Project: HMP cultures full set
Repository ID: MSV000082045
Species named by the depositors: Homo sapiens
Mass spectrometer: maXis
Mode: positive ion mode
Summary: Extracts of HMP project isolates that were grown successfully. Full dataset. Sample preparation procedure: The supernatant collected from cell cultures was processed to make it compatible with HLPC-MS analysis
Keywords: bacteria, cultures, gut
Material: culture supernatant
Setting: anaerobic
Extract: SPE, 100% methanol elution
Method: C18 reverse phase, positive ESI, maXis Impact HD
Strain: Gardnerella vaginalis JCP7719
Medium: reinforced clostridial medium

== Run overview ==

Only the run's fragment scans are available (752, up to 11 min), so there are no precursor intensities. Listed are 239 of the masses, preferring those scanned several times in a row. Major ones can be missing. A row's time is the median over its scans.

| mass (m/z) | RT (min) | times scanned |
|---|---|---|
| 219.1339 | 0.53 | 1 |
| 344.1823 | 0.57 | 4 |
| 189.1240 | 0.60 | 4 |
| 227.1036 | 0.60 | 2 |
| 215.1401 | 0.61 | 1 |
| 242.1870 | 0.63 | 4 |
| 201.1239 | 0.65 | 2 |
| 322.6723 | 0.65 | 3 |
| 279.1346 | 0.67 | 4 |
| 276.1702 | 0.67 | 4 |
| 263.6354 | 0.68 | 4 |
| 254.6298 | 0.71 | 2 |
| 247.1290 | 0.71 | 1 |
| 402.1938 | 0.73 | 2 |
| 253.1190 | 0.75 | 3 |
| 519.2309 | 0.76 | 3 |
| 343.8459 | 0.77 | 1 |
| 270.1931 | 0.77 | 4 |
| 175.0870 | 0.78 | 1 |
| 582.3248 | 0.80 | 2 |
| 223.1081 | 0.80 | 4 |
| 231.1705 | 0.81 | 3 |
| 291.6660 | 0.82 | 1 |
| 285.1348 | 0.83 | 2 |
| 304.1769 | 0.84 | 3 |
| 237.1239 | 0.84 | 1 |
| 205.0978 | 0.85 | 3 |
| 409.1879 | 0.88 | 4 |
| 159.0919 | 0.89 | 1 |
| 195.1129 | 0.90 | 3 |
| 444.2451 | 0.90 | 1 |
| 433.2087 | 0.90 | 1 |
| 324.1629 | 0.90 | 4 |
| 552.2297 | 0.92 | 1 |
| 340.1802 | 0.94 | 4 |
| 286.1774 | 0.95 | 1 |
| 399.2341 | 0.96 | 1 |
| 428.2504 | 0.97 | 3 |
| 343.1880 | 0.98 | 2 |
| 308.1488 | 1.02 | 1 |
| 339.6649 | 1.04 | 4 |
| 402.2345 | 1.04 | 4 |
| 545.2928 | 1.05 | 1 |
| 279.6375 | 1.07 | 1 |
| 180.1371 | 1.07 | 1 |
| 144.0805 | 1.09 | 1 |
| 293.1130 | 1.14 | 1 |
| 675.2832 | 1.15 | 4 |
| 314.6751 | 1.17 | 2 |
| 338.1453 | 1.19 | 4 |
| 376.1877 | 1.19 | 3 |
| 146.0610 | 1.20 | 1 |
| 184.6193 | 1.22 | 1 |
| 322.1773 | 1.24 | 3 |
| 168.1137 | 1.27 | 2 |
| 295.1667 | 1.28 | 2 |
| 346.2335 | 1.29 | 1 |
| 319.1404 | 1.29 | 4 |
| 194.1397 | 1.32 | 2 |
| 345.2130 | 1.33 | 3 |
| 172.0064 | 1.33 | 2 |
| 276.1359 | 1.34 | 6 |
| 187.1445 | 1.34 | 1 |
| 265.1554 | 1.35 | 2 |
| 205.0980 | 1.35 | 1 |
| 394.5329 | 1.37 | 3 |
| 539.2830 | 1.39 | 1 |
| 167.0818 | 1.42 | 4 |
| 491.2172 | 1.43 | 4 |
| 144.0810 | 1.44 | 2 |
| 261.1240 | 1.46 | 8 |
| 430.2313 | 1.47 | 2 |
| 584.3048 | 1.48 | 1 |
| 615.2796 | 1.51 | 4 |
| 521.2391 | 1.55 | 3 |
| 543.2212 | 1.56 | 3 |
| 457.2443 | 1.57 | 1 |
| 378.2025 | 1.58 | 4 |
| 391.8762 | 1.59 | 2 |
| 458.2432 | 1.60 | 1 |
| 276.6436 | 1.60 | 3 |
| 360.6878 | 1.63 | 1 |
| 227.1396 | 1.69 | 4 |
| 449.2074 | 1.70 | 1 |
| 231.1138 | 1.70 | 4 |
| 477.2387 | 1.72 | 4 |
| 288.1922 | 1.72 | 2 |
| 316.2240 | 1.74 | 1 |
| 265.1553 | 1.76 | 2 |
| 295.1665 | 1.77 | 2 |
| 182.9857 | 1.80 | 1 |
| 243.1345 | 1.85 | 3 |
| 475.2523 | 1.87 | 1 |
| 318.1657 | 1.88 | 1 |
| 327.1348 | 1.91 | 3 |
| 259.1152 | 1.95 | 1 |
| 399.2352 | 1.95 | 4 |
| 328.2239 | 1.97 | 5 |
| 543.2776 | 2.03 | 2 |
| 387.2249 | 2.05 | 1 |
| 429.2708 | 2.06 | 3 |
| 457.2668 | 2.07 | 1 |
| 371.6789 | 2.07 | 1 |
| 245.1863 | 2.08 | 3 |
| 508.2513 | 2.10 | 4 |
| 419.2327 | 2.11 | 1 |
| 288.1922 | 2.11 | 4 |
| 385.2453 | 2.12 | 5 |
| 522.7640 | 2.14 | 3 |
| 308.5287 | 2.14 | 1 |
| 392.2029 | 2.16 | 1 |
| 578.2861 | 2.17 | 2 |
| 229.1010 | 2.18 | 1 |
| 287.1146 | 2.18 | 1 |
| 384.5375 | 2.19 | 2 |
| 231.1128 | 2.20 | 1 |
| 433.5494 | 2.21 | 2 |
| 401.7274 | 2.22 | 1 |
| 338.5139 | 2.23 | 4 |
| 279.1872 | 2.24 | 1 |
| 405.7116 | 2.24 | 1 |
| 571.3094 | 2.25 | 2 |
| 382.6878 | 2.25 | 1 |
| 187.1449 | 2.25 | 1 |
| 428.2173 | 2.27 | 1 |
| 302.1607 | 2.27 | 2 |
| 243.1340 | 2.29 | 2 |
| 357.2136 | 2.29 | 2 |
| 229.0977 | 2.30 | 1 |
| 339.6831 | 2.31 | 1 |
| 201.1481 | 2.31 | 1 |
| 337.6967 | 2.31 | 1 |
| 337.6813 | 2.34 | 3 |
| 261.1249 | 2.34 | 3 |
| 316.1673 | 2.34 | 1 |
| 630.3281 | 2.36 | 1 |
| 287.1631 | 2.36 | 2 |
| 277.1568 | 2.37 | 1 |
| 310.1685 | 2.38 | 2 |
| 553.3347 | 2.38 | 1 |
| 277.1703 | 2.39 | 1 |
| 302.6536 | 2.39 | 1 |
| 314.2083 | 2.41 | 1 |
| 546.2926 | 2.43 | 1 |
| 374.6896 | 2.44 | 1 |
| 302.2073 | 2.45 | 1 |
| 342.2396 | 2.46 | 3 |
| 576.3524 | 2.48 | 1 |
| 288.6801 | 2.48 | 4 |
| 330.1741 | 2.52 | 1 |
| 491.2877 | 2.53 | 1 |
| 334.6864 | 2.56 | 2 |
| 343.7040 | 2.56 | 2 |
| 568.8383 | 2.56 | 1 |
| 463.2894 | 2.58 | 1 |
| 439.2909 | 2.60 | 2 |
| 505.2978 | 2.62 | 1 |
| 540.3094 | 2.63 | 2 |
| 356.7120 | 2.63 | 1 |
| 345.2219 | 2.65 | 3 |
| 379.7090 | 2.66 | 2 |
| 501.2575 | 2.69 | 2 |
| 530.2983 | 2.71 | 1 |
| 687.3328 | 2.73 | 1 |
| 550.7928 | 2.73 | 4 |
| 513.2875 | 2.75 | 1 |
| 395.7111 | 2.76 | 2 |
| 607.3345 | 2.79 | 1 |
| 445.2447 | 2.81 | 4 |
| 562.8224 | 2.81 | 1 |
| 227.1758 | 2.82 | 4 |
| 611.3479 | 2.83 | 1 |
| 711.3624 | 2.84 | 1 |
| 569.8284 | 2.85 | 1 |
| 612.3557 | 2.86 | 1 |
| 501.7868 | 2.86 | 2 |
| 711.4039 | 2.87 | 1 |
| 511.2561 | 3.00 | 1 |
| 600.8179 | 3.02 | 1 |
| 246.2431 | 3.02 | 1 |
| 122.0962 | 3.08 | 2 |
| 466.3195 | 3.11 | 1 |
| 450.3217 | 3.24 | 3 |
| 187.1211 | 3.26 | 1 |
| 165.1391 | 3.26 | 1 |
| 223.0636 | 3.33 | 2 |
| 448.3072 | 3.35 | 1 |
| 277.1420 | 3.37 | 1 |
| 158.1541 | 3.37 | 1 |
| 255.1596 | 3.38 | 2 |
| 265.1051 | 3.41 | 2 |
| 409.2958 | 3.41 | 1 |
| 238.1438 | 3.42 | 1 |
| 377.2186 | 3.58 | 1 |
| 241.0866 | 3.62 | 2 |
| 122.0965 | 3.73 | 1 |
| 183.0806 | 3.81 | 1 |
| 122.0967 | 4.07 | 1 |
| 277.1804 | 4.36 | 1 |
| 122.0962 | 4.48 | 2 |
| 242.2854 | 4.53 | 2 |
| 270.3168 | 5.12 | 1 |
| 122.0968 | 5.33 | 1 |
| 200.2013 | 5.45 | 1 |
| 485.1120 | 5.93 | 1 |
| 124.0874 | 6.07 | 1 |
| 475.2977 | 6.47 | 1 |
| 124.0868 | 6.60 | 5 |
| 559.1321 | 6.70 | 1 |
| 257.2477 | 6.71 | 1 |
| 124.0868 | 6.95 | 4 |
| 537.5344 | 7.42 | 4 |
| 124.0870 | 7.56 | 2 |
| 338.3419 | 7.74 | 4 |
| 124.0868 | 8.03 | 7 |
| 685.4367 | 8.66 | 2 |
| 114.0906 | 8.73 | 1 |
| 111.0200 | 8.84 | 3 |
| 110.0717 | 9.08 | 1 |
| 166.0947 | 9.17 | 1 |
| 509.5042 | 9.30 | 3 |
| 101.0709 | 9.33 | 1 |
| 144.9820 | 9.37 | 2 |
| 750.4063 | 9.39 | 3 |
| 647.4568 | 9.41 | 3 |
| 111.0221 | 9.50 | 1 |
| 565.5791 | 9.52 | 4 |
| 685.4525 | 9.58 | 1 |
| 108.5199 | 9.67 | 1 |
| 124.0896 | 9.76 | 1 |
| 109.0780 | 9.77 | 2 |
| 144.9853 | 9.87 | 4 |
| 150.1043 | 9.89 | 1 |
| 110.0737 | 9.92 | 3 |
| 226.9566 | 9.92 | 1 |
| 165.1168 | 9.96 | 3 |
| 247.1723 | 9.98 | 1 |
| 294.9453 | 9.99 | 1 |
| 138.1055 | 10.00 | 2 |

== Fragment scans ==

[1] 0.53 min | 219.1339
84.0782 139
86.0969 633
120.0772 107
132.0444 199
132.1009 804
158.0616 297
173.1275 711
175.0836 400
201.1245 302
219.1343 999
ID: Tentatively Serylleucine, CC(C)CC(NC(=O)C(N)CO)C(=O)O or a related isomer (C9H18N2O4, [M+H]+).
Assigned peaks: 86.0969: C5H12N+; 132.1009: C6H14NO2+ (loss of C3H5NO2); 173.1275: C8H17N2O2+ (loss of CH2O2); 219.1343: C9H19N2O4+ precursor

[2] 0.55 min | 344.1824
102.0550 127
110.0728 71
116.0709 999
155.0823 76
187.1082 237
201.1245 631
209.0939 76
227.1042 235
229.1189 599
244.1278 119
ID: Tentatively Val-Glu-Pro, CC(C)C(N)C(=O)NC(CCC(=O)O)C(=O)N1CCCC1C(=O)O or a related isomer (C15H25N3O6, [M+H]+). Class: Carboxylic acids and derivatives.
Assigned peaks: 102.0550: C4H8NO2+; 116.0709: C5H10NO2+; 155.0823: C7H11N2O2+; 187.1082: C8H15N2O3+; 201.1245: C12H15N3+•; 227.1042: C13H13N3O+•; 229.1189: C10H17N2O4+; 244.1278: C10H18N3O4+

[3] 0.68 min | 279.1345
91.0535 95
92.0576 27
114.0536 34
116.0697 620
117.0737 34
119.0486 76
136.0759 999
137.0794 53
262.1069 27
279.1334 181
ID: tyrosyl-proline, C14H18N2O4, [M+H]+, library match (level 2). SMILES NC(Cc1ccc(O)cc1)C(=O)N1CCCC1C(=O)O.
Assigned peaks: 91.0535: C7H7+ benzyl/tropylium; 114.0536: C5H8NO2+ (piece *N1CCCC1C(=O)O); 116.0697: C5H10NO2+ (piece *N1CCCC1C(=O)O); 119.0486: C8H7O+; 136.0759: C8H10NO+ tyrosine immonium; 262.1069: C14H16NO4+ (loss of NH3); 279.1334: C14H19N2O4+ precursor

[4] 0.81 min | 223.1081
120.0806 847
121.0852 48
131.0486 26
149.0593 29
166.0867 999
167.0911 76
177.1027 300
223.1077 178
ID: Glycyl-L-phenylalanine, C11H14N2O3, [M+H]+, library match (level 2). SMILES NCC(=O)NC(Cc1ccccc1)C(=O)O.
Assigned peaks: 120.0806: C8H10N+ phenylalanine immonium; 131.0486: C9H7O+ (loss of C2H8N2O2); 149.0593: C9H9O2+ (piece *C(Cc1ccccc1)C(=O)O); 166.0867: C9H12NO2+ (piece *NC(Cc1ccccc1)C(=O)O); 177.1027: C10H13N2O+ (loss of CH2O2); 223.1077: C11H15N2O3+ precursor

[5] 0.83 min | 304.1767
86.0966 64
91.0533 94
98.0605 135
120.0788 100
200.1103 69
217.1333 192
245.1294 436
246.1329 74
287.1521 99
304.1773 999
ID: Likely N=C(N)NCCCC1NC(=O)C(Cc2ccccc2)NC1=O or a close isomer (C15H21N5O2, [M+H]+).
Assigned peaks: 86.0966: C5H12N+; 91.0533: C7H7+; 98.0605: C5H8NO+; 217.1333: C13H17N2O+ (loss of C2H5N3O); 245.1294: C14H17N2O2+ (loss of CH5N3); 304.1773: C15H22N5O2+ precursor

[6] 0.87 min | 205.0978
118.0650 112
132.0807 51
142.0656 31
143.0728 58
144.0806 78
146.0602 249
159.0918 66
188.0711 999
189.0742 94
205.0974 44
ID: [M+H]+ of Tryptophan (C11H12N2O2); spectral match. NC(Cc1c[nH]c2ccccc12)C(=O)O The spectrum does not separate it from O=C(O)CNCc1c[nH]c2ccccc12.
Assigned peaks: 118.0650: C8H8N+ (loss of C3H5NO2); 132.0807: C9H10N+ (loss of C2H3NO2); 142.0656: C10H8N+ (loss of CH5NO2); 144.0806: C10H10N+ (loss of CH3NO2); 146.0602: C9H8NO+ (loss of C2H5NO); 159.0918: C10H11N2+ (loss of CH2O2); 188.0711: C11H10NO2+ (loss of NH3); 205.0974: C11H13N2O2+ precursor

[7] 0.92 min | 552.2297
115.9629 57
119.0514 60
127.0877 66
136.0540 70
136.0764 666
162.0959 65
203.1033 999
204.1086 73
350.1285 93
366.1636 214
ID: Tentatively CC(NC(=O)C(N)CC(=O)O)C(=O)NC(Cc1ccc(O)cc1)C(=O)N1CCCC1C(=O)NC(CO)C(=O)O or a related isomer (C24H33N5O10, [M+H]+).
Assigned peaks: 136.0764: C8H10NO+; 203.1033: C8H15N2O4+; 350.1285: C11H20N5O8+

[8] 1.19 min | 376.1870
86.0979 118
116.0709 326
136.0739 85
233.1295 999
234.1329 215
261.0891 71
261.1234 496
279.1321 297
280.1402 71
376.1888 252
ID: Likely Pro-Tyr-Pro, O=C(NC(Cc1ccc(O)cc1)C(=O)N1CCCC1C(=O)O)C1CCCN1 or a close isomer (C19H25N3O5, [M+H]+).
Assigned peaks: 116.0709: C5H10NO2+; 233.1295: C13H17N2O2+; 261.0891: C18H13O2+; 261.1234: C14H17N2O3+; 279.1321: C14H19N2O4+ (loss of C5H7NO); 376.1888: C19H26N3O5+ precursor

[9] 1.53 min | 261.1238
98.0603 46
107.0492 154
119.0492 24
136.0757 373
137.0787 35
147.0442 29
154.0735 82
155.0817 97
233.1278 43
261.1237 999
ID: Formula C14H16N2O3, ion [M+H]+. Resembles cyclo(tyrosyl-prolyl) (O=C1C(Cc2ccc(O)cc2)N=C(O)C2CCCN12) but not peak for peak; possibly an isomer.
Assigned peaks: 98.0603: C5H8NO+; 107.0492: C7H7O+; 119.0492: C8H7O+; 136.0757: C8H10NO+; 147.0442: C9H7O2+; 154.0735: C7H10N2O2+•; 155.0817: C7H11N2O2+; 233.1278: C13H17N2O2+ (loss of CO); 261.1237: C14H17N2O3+ precursor

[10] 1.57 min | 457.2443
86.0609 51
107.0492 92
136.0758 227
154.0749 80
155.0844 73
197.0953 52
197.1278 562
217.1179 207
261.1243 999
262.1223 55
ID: Tentatively Mabetailiamide, CC(C)C1NC(=O)C2CCCN2C(=O)C(Cc2ccc(O)cc2)NC(=O)C2CCCN2C1=O or a related isomer (C24H32N4O5, [M+H]+).
Assigned peaks: 86.0609: C4H8NO+; 107.0492: C7H7O+; 136.0758: C8H10NO+; 155.0844: C12H11+; 197.0953: C14H13O+; 197.1278: C10H17N2O2+; 217.1179: C9H17N2O4+; 261.1243: C14H17N2O3+; 262.1223: C18H16NO+

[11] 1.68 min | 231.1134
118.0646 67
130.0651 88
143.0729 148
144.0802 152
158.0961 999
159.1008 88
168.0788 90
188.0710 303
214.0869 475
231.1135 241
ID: Formula C13H14N2O2, ion [M+H]+. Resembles Tetrahydroharman-3-carboxylic acid (c12[nH]c3ccccc3c1CC(C(=O)O)NC2C) but not peak for peak; possibly an isomer.
Assigned peaks: 118.0646: C8H8N+; 130.0651: C9H8N+; 143.0729: C10H9N+•; 144.0802: C10H10N+ (loss of C3H5NO2); 158.0961: C11H12N+ (loss of C2H3NO2); 188.0710: C11H10NO2+ (loss of C2H5N); 214.0869: C13H12NO2+ (loss of NH3); 231.1135: C13H15N2O2+ precursor

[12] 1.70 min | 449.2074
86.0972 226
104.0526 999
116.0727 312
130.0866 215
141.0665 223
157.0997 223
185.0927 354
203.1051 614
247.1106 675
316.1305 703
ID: Tentatively CSCCC(NC(=O)C(NC(=O)C(N)C(C)O)C(C)O)C(=O)N1CCCC1C(=O)O or a related isomer (C18H32N4O7S, [M+H]+). Class: Carboxylic acids and derivatives.
Assigned peaks: 86.0972: C5H12N+; 104.0526: C4H10NS+; 130.0866: C6H12NO2+; 141.0665: C6H9N2O2+; 157.0997: C12H13+; 185.0927: C8H13N2O3+; 203.1051: C13H15O2+; 247.1106: C10H19N2O3S+

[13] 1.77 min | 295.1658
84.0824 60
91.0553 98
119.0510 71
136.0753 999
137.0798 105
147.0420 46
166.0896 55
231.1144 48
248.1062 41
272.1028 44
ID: Tentatively H-Tyr-Leu-OH, CC(C)CC(NC(=O)C(N)Cc1ccc(O)cc1)C(=O)O or a related isomer (C15H22N2O4, [M+H]+).
Assigned peaks: 136.0753: C8H10NO+

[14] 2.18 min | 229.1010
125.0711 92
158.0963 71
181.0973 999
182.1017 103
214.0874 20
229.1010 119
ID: Tentatively cyclo(methionylpropyl), CSCCC1NC(=O)C2CCCN2C1=O or a related isomer (C10H16N2O2S, [M+H]+).
Assigned peaks: 125.0711: C6H9N2O+; 181.0973: C9H13N2O2+ (loss of CH4S); 229.1010: C10H17N2O2S+ precursor

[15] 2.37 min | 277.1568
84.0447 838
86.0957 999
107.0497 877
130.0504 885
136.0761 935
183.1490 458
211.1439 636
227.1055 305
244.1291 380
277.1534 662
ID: Tentatively Cyclo(Tyr-Leu), CC(C)CC1NC(=O)C(Cc2ccc(O)cc2)NC1=O or a related isomer (C15H20N2O3, [M+H]+).
Chance of each structure for C15H20N2O3 [M+H]+: Cyclo(Tyr-Leu), CC(C)CC1NC(=O)C(Cc2ccc(O)cc2)NC1=O, p=42%; CCC(C)C1NC(=O)C(Cc2ccc(O)cc2)NC1=O, p=11%; something else, p=47%
Assigned peaks: 84.0447: C4H6NO+; 86.0957: C5H12N+; 107.0497: C7H7O+; 130.0504: C5H8NO3+; 136.0761: C8H10NO+; 211.1439: C11H19N2O2+ (loss of C4H2O); 277.1534: C15H21N2O3+ precursor

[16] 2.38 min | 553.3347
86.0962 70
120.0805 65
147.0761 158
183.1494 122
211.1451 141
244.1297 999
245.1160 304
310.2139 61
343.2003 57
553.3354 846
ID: Tentatively CC(C)CC(N)C(=O)N1CCCC1C(=O)NC(C(=O)N1CCCC1C(=O)NC(CCC(N)=O)C(=O)O)C(C)C or a related isomer (C26H44N6O7, [M+H]+).
Assigned peaks: 86.0962: C5H12N+; 120.0805: C8H10N+; 147.0761: C5H11N2O3+; 183.1494: C10H19N2O+; 211.1451: C11H19N2O2+; 245.1160: C15H17O3+; 343.2003: C20H27N2O3+; 553.3354: C26H45N6O7+ precursor

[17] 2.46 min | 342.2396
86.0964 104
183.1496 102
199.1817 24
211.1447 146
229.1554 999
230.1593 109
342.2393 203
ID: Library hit: diprotin A; C17H31N3O4; [M+H]+; CCC(C)C(N)C(=O)N1CCCC1C(=O)NC(C(=O)O)C(C)CC. Stereochemistry is not determined.
Assigned peaks: 86.0964: C5H12N+; 183.1496: C10H19N2O+; 211.1447: C11H19N2O2+; 229.1554: C11H21N2O3+; 342.2393: C17H32N3O4+ precursor

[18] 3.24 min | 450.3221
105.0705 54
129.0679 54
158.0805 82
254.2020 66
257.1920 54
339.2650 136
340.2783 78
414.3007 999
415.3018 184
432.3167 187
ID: [M+H]+ of C26H43NO5: Glycoursodeoxycholic acid, CC(CCC(=O)NCC(=O)O)C1CCC2C3C(O)CC4CC(O)CCC4(C)C3CCC12C, or an isomer much like it.
Assigned peaks: 105.0705: C8H9+; 158.0805: C7H12NO3+; 339.2650: C24H35O+; 414.3007: C26H40NO3+ (loss of 2 H2O)

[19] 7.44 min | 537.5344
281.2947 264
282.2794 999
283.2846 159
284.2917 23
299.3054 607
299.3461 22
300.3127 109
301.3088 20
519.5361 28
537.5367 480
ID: Tentatively N-[2-(hexadecanoylamino)ethyl]hexadecanamide, CCCCCCCCCCCCCCCC(=O)NCCNC(=O)CCCCCCCCCCCCCCC or a related isomer (C34H68N2O2, [M+H]+).
Assigned peaks: 281.2947: C18H37N2+; 282.2794: C18H36NO+; 299.3054: C18H39N2O+; 537.5367: C34H69N2O2+ precursor

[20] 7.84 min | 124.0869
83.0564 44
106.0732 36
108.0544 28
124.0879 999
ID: Likely formula C6H9N3 ([M+H]+, ion C6H10N3+).

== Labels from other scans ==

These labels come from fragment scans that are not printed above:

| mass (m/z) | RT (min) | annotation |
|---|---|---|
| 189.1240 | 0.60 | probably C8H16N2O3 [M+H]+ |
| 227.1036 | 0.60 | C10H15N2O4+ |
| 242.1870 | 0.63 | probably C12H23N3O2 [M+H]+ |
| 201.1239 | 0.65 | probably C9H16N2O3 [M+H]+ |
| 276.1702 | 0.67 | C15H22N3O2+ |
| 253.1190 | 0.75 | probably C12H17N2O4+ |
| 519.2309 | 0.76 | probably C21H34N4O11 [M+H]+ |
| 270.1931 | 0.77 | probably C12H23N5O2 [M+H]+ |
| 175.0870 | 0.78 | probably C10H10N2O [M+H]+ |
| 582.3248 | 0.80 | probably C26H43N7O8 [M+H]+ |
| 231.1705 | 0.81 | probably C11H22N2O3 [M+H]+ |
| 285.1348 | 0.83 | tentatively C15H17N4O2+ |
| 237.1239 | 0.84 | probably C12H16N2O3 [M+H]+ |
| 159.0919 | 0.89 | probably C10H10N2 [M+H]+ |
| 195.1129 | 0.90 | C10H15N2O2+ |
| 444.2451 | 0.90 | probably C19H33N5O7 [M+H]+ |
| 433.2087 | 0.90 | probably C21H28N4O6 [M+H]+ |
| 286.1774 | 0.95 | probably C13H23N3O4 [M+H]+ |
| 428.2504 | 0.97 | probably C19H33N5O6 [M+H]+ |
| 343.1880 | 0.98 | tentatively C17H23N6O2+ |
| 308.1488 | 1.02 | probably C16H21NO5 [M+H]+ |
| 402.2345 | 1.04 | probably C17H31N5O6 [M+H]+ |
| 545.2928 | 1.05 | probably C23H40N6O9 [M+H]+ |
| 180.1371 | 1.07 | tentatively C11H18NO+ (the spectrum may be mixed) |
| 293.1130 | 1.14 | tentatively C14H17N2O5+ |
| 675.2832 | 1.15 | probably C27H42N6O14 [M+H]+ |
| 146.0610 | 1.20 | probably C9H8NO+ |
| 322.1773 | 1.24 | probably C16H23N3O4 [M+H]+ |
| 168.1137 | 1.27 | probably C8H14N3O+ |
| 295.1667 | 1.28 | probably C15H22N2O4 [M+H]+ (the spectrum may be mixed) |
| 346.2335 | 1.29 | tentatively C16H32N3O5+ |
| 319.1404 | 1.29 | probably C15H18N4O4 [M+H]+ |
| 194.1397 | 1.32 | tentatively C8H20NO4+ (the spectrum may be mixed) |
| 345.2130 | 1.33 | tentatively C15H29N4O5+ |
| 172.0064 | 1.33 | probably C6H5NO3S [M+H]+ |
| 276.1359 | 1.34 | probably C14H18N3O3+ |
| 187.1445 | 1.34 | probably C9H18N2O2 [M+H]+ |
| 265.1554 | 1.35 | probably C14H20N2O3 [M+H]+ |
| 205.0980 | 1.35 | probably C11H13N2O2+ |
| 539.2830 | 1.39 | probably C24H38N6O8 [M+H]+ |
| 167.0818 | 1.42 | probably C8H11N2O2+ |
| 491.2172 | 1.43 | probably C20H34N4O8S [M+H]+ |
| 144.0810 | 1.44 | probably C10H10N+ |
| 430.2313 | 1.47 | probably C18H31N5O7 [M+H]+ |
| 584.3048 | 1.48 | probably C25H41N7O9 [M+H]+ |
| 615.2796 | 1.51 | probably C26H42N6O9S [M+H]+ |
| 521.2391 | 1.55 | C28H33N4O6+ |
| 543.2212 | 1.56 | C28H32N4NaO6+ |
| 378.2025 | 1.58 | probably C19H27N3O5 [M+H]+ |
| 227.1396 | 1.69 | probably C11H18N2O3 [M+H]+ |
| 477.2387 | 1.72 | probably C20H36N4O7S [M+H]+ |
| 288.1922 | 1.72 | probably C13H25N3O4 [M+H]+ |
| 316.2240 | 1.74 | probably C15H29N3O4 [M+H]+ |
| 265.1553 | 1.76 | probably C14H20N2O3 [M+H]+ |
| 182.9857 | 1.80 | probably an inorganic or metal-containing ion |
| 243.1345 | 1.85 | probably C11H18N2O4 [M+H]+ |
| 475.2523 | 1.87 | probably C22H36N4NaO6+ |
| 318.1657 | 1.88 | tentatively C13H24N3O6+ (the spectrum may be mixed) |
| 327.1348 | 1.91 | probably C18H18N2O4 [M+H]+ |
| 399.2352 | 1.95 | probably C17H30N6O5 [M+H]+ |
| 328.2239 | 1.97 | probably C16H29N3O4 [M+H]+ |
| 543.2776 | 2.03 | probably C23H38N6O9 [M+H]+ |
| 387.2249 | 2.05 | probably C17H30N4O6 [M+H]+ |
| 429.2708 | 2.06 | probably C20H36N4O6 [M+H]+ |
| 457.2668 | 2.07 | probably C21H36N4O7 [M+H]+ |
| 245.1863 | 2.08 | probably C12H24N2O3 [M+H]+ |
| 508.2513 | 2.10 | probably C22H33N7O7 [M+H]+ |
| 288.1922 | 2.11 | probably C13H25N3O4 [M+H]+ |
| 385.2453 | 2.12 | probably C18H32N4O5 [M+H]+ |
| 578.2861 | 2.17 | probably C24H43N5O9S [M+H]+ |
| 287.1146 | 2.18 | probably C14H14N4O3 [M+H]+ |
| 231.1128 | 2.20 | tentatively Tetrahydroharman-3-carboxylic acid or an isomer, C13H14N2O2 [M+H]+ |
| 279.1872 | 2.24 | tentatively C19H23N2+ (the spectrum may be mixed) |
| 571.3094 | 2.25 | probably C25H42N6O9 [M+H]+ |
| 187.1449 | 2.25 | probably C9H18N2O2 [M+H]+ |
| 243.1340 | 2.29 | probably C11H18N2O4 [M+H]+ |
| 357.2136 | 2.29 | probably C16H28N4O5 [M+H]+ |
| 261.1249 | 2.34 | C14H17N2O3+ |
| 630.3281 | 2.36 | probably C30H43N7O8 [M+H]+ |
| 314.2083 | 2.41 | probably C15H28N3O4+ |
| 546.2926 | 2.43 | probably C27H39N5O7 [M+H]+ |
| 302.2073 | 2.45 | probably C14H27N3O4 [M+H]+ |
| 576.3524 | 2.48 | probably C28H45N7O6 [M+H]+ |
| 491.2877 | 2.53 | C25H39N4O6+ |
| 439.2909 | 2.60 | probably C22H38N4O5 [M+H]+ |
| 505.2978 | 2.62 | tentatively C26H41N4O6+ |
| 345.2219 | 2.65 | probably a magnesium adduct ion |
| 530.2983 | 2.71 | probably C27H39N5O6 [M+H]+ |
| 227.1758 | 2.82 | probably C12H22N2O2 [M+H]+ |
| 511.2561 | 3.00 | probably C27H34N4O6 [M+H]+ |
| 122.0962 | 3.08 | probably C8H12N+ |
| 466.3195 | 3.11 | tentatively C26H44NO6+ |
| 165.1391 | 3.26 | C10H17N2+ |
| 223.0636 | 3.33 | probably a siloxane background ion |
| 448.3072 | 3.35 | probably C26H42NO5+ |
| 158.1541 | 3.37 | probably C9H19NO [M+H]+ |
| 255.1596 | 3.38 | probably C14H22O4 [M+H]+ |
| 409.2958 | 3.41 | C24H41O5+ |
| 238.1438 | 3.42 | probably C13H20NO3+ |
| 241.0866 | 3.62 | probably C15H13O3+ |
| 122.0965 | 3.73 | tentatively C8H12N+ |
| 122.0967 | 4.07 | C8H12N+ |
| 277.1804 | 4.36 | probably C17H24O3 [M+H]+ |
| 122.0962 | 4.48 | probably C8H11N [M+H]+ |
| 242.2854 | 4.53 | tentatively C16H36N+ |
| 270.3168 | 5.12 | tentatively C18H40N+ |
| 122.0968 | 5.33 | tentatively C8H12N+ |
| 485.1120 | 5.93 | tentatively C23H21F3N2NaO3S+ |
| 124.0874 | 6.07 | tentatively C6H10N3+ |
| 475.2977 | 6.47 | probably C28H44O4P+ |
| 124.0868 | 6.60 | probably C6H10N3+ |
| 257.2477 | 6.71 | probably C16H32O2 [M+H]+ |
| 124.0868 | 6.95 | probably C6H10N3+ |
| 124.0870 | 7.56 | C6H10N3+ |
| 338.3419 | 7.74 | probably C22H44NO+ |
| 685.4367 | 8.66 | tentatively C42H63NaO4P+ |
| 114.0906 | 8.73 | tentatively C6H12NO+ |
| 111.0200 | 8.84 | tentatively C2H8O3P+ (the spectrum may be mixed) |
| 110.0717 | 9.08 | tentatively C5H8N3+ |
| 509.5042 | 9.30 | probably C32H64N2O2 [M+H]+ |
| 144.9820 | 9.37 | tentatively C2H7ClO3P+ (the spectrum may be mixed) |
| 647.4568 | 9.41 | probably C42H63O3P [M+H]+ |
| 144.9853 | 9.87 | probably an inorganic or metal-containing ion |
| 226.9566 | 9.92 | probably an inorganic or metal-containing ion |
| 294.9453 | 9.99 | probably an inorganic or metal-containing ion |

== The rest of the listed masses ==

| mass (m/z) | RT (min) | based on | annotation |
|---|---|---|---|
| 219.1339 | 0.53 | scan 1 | tentatively Serylleucine or an isomer, C9H18N2O4 [M+H]+ |
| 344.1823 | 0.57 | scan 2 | tentatively Val-Glu-Pro or an isomer, C15H25N3O6 [M+H]+ |
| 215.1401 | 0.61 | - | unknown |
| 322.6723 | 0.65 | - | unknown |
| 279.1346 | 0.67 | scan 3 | putatively tyrosyl-proline, C14H18N2O4 [M+H]+ |
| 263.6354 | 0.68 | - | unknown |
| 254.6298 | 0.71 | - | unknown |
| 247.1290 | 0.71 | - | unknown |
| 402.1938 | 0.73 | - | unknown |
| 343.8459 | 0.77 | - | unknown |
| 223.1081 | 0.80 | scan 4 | putatively Glycyl-L-phenylalanine, C11H14N2O3 [M+H]+ |
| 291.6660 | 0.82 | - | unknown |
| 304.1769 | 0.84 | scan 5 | likely N=C(N)NCCCC1NC(=O)C(Cc2ccccc2)NC1=O or an isomer, C15H21N5O2 [M+H]+ |
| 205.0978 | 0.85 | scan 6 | putatively Tryptophan or an isomer, C11H12N2O2 [M+H]+ |
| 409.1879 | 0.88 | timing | probably [2M+H]+ of the molecule that gives 205.0978 (putatively Tryptophan or an isomer) |
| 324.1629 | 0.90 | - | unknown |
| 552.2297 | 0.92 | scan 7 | tentatively CC(NC(=O)C(N)CC(=O)O)C(=O)NC(Cc1ccc(O)cc1)C(=O)N1CCCC1C(=O)NC(CO)C(=O)O or an isomer, C24H33N5O10 [M+H]+ |
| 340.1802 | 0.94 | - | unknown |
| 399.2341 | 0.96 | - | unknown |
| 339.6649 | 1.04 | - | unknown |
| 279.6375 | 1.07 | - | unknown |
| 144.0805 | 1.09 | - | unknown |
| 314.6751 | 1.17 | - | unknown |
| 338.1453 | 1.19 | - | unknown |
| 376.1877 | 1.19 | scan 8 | likely Pro-Tyr-Pro or an isomer, C19H25N3O5 [M+H]+ |
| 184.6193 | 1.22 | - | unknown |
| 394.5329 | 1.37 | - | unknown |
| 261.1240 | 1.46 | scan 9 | tentatively cyclo(tyrosyl-prolyl) or an isomer, C14H16N2O3 [M+H]+ |
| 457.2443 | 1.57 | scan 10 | tentatively Mabetailiamide or an isomer, C24H32N4O5 [M+H]+ |
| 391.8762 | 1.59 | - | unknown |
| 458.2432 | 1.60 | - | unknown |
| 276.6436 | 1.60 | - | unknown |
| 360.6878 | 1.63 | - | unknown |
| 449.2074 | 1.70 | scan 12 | tentatively CSCCC(NC(=O)C(NC(=O)C(N)C(C)O)C(C)O)C(=O)N1CCCC1C(=O)O or an isomer, C18H32N4O7S [M+H]+ |
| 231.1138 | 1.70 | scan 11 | tentatively Tetrahydroharman-3-carboxylic acid or an isomer, C13H14N2O2 [M+H]+ |
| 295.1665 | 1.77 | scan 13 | tentatively H-Tyr-Leu-OH or an isomer, C15H22N2O4 [M+H]+ |
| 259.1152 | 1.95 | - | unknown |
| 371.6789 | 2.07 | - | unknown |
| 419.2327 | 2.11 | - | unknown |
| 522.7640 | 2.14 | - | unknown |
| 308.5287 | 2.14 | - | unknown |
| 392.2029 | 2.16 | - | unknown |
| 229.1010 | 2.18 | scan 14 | tentatively cyclo(methionylpropyl) or an isomer, C10H16N2O2S [M+H]+ |
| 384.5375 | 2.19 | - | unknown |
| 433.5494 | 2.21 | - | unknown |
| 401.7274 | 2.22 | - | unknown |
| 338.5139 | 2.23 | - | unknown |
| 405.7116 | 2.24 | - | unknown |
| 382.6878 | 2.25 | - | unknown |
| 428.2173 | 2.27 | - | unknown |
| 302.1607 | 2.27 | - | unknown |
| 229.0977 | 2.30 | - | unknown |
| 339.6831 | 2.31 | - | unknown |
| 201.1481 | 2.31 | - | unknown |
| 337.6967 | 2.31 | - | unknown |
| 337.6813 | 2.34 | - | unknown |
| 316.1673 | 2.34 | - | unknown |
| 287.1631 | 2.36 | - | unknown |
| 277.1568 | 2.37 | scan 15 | tentatively Cyclo(Tyr-Leu) or an isomer, C15H20N2O3 [M+H]+ |
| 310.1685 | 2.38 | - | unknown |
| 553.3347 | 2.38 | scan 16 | tentatively CC(C)CC(N)C(=O)N1CCCC1C(=O)NC(C(=O)N1CCCC1C(=O)NC(CCC(N)=O)C(=O)O)C(C)C or an isomer, C26H44N6O7 [M+H]+ |
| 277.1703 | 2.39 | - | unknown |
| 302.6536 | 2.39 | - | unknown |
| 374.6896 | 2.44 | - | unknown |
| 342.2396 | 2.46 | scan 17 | putatively diprotin A or an isomer, C17H31N3O4 [M+H]+ |
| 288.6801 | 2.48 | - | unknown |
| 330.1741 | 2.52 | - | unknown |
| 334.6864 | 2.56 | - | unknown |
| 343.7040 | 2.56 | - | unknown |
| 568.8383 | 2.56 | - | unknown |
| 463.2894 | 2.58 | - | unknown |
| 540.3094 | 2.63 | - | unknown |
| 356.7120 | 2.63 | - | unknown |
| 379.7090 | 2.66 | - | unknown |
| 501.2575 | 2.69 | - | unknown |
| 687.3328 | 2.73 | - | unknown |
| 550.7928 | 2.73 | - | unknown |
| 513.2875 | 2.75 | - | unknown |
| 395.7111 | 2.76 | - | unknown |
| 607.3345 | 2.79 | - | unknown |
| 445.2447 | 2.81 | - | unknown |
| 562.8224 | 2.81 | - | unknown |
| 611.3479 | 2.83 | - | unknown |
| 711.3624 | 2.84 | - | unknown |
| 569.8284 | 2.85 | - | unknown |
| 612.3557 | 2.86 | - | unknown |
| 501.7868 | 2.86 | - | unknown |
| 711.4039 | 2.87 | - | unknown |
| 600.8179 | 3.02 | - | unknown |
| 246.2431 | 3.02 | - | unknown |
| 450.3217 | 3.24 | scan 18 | Glycoursodeoxycholic acid or an isomer, C26H43NO5 [M+H]+ |
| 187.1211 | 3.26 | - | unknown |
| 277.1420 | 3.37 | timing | probably [M+Na]+ of the molecule that gives 255.1596 (C14H22O4) |
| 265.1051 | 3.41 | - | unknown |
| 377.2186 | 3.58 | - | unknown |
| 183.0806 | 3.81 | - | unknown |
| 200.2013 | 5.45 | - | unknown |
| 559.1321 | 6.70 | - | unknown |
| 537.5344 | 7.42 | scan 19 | tentatively N-[2-(hexadecanoylamino)ethyl]hexadecanamide or an isomer, C34H68N2O2 [M+H]+, usually a lab contaminant |
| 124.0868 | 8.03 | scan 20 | probably C6H9N3 [M+H]+ |
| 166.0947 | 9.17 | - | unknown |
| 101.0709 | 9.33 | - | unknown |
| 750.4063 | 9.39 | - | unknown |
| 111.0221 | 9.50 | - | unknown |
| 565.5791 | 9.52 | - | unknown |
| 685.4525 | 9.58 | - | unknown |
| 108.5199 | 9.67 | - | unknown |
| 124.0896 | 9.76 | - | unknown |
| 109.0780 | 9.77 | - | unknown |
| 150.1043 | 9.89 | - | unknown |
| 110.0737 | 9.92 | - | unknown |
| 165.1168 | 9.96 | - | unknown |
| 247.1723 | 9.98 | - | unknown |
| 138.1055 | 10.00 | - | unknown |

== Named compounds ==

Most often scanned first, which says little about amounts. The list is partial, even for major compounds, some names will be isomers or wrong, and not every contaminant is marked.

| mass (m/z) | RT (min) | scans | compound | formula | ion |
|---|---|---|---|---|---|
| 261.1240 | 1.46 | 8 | tentatively cyclo(tyrosyl-prolyl) or an isomer | C14H16N2O3 | [M+H]+ |
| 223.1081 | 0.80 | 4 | putatively Glycyl-L-phenylalanine | C11H14N2O3 | [M+H]+ |
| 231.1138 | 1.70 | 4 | tentatively Tetrahydroharman-3-carboxylic acid or an isomer | C13H14N2O2 | [M+H]+ |
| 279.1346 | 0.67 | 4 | putatively tyrosyl-proline | C14H18N2O4 | [M+H]+ |
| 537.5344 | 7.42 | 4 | tentatively N-[2-(hexadecanoylamino)ethyl]hexadecanamide or an isomer, usually a lab contaminant | C34H68N2O2 | [M+H]+ |
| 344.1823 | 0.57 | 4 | tentatively Val-Glu-Pro or an isomer | C15H25N3O6 | [M+H]+ |
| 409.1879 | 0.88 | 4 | putatively Tryptophan or an isomer | C11H12N2O2 | probably [2M+H]+ |
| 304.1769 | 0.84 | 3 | likely N=C(N)NCCCC1NC(=O)C(Cc2ccccc2)NC1=O or an isomer | C15H21N5O2 | [M+H]+ |
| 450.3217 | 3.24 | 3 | Glycoursodeoxycholic acid or an isomer | C26H43NO5 | [M+H]+ |
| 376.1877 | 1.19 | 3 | likely Pro-Tyr-Pro or an isomer | C19H25N3O5 | [M+H]+ |
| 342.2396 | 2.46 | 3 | putatively diprotin A or an isomer | C17H31N3O4 | [M+H]+ |
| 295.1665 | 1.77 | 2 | tentatively H-Tyr-Leu-OH or an isomer | C15H22N2O4 | [M+H]+ |
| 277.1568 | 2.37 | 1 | tentatively Cyclo(Tyr-Leu) or an isomer | C15H20N2O3 | [M+H]+ |
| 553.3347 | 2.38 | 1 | tentatively CC(C)CC(N)C(=O)N1CCCC1C(=O)NC(C(=O)N1CCCC1C(=O)NC(CCC(N)=O)C(=O)O)C(C)C or an isomer | C26H44N6O7 | [M+H]+ |
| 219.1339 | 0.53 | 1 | tentatively Serylleucine or an isomer | C9H18N2O4 | [M+H]+ |
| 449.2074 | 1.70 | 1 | tentatively CSCCC(NC(=O)C(NC(=O)C(N)C(C)O)C(C)O)C(=O)N1CCCC1C(=O)O or an isomer | C18H32N4O7S | [M+H]+ |
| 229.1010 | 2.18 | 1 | tentatively cyclo(methionylpropyl) or an isomer | C10H16N2O2S | [M+H]+ |
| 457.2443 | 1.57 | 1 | tentatively Mabetailiamide or an isomer | C24H32N4O5 | [M+H]+ |
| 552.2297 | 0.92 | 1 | tentatively CC(NC(=O)C(N)CC(=O)O)C(=O)NC(Cc1ccc(O)cc1)C(=O)N1CCCC1C(=O)NC(CO)C(=O)O or an isomer | C24H33N5O10 | [M+H]+ |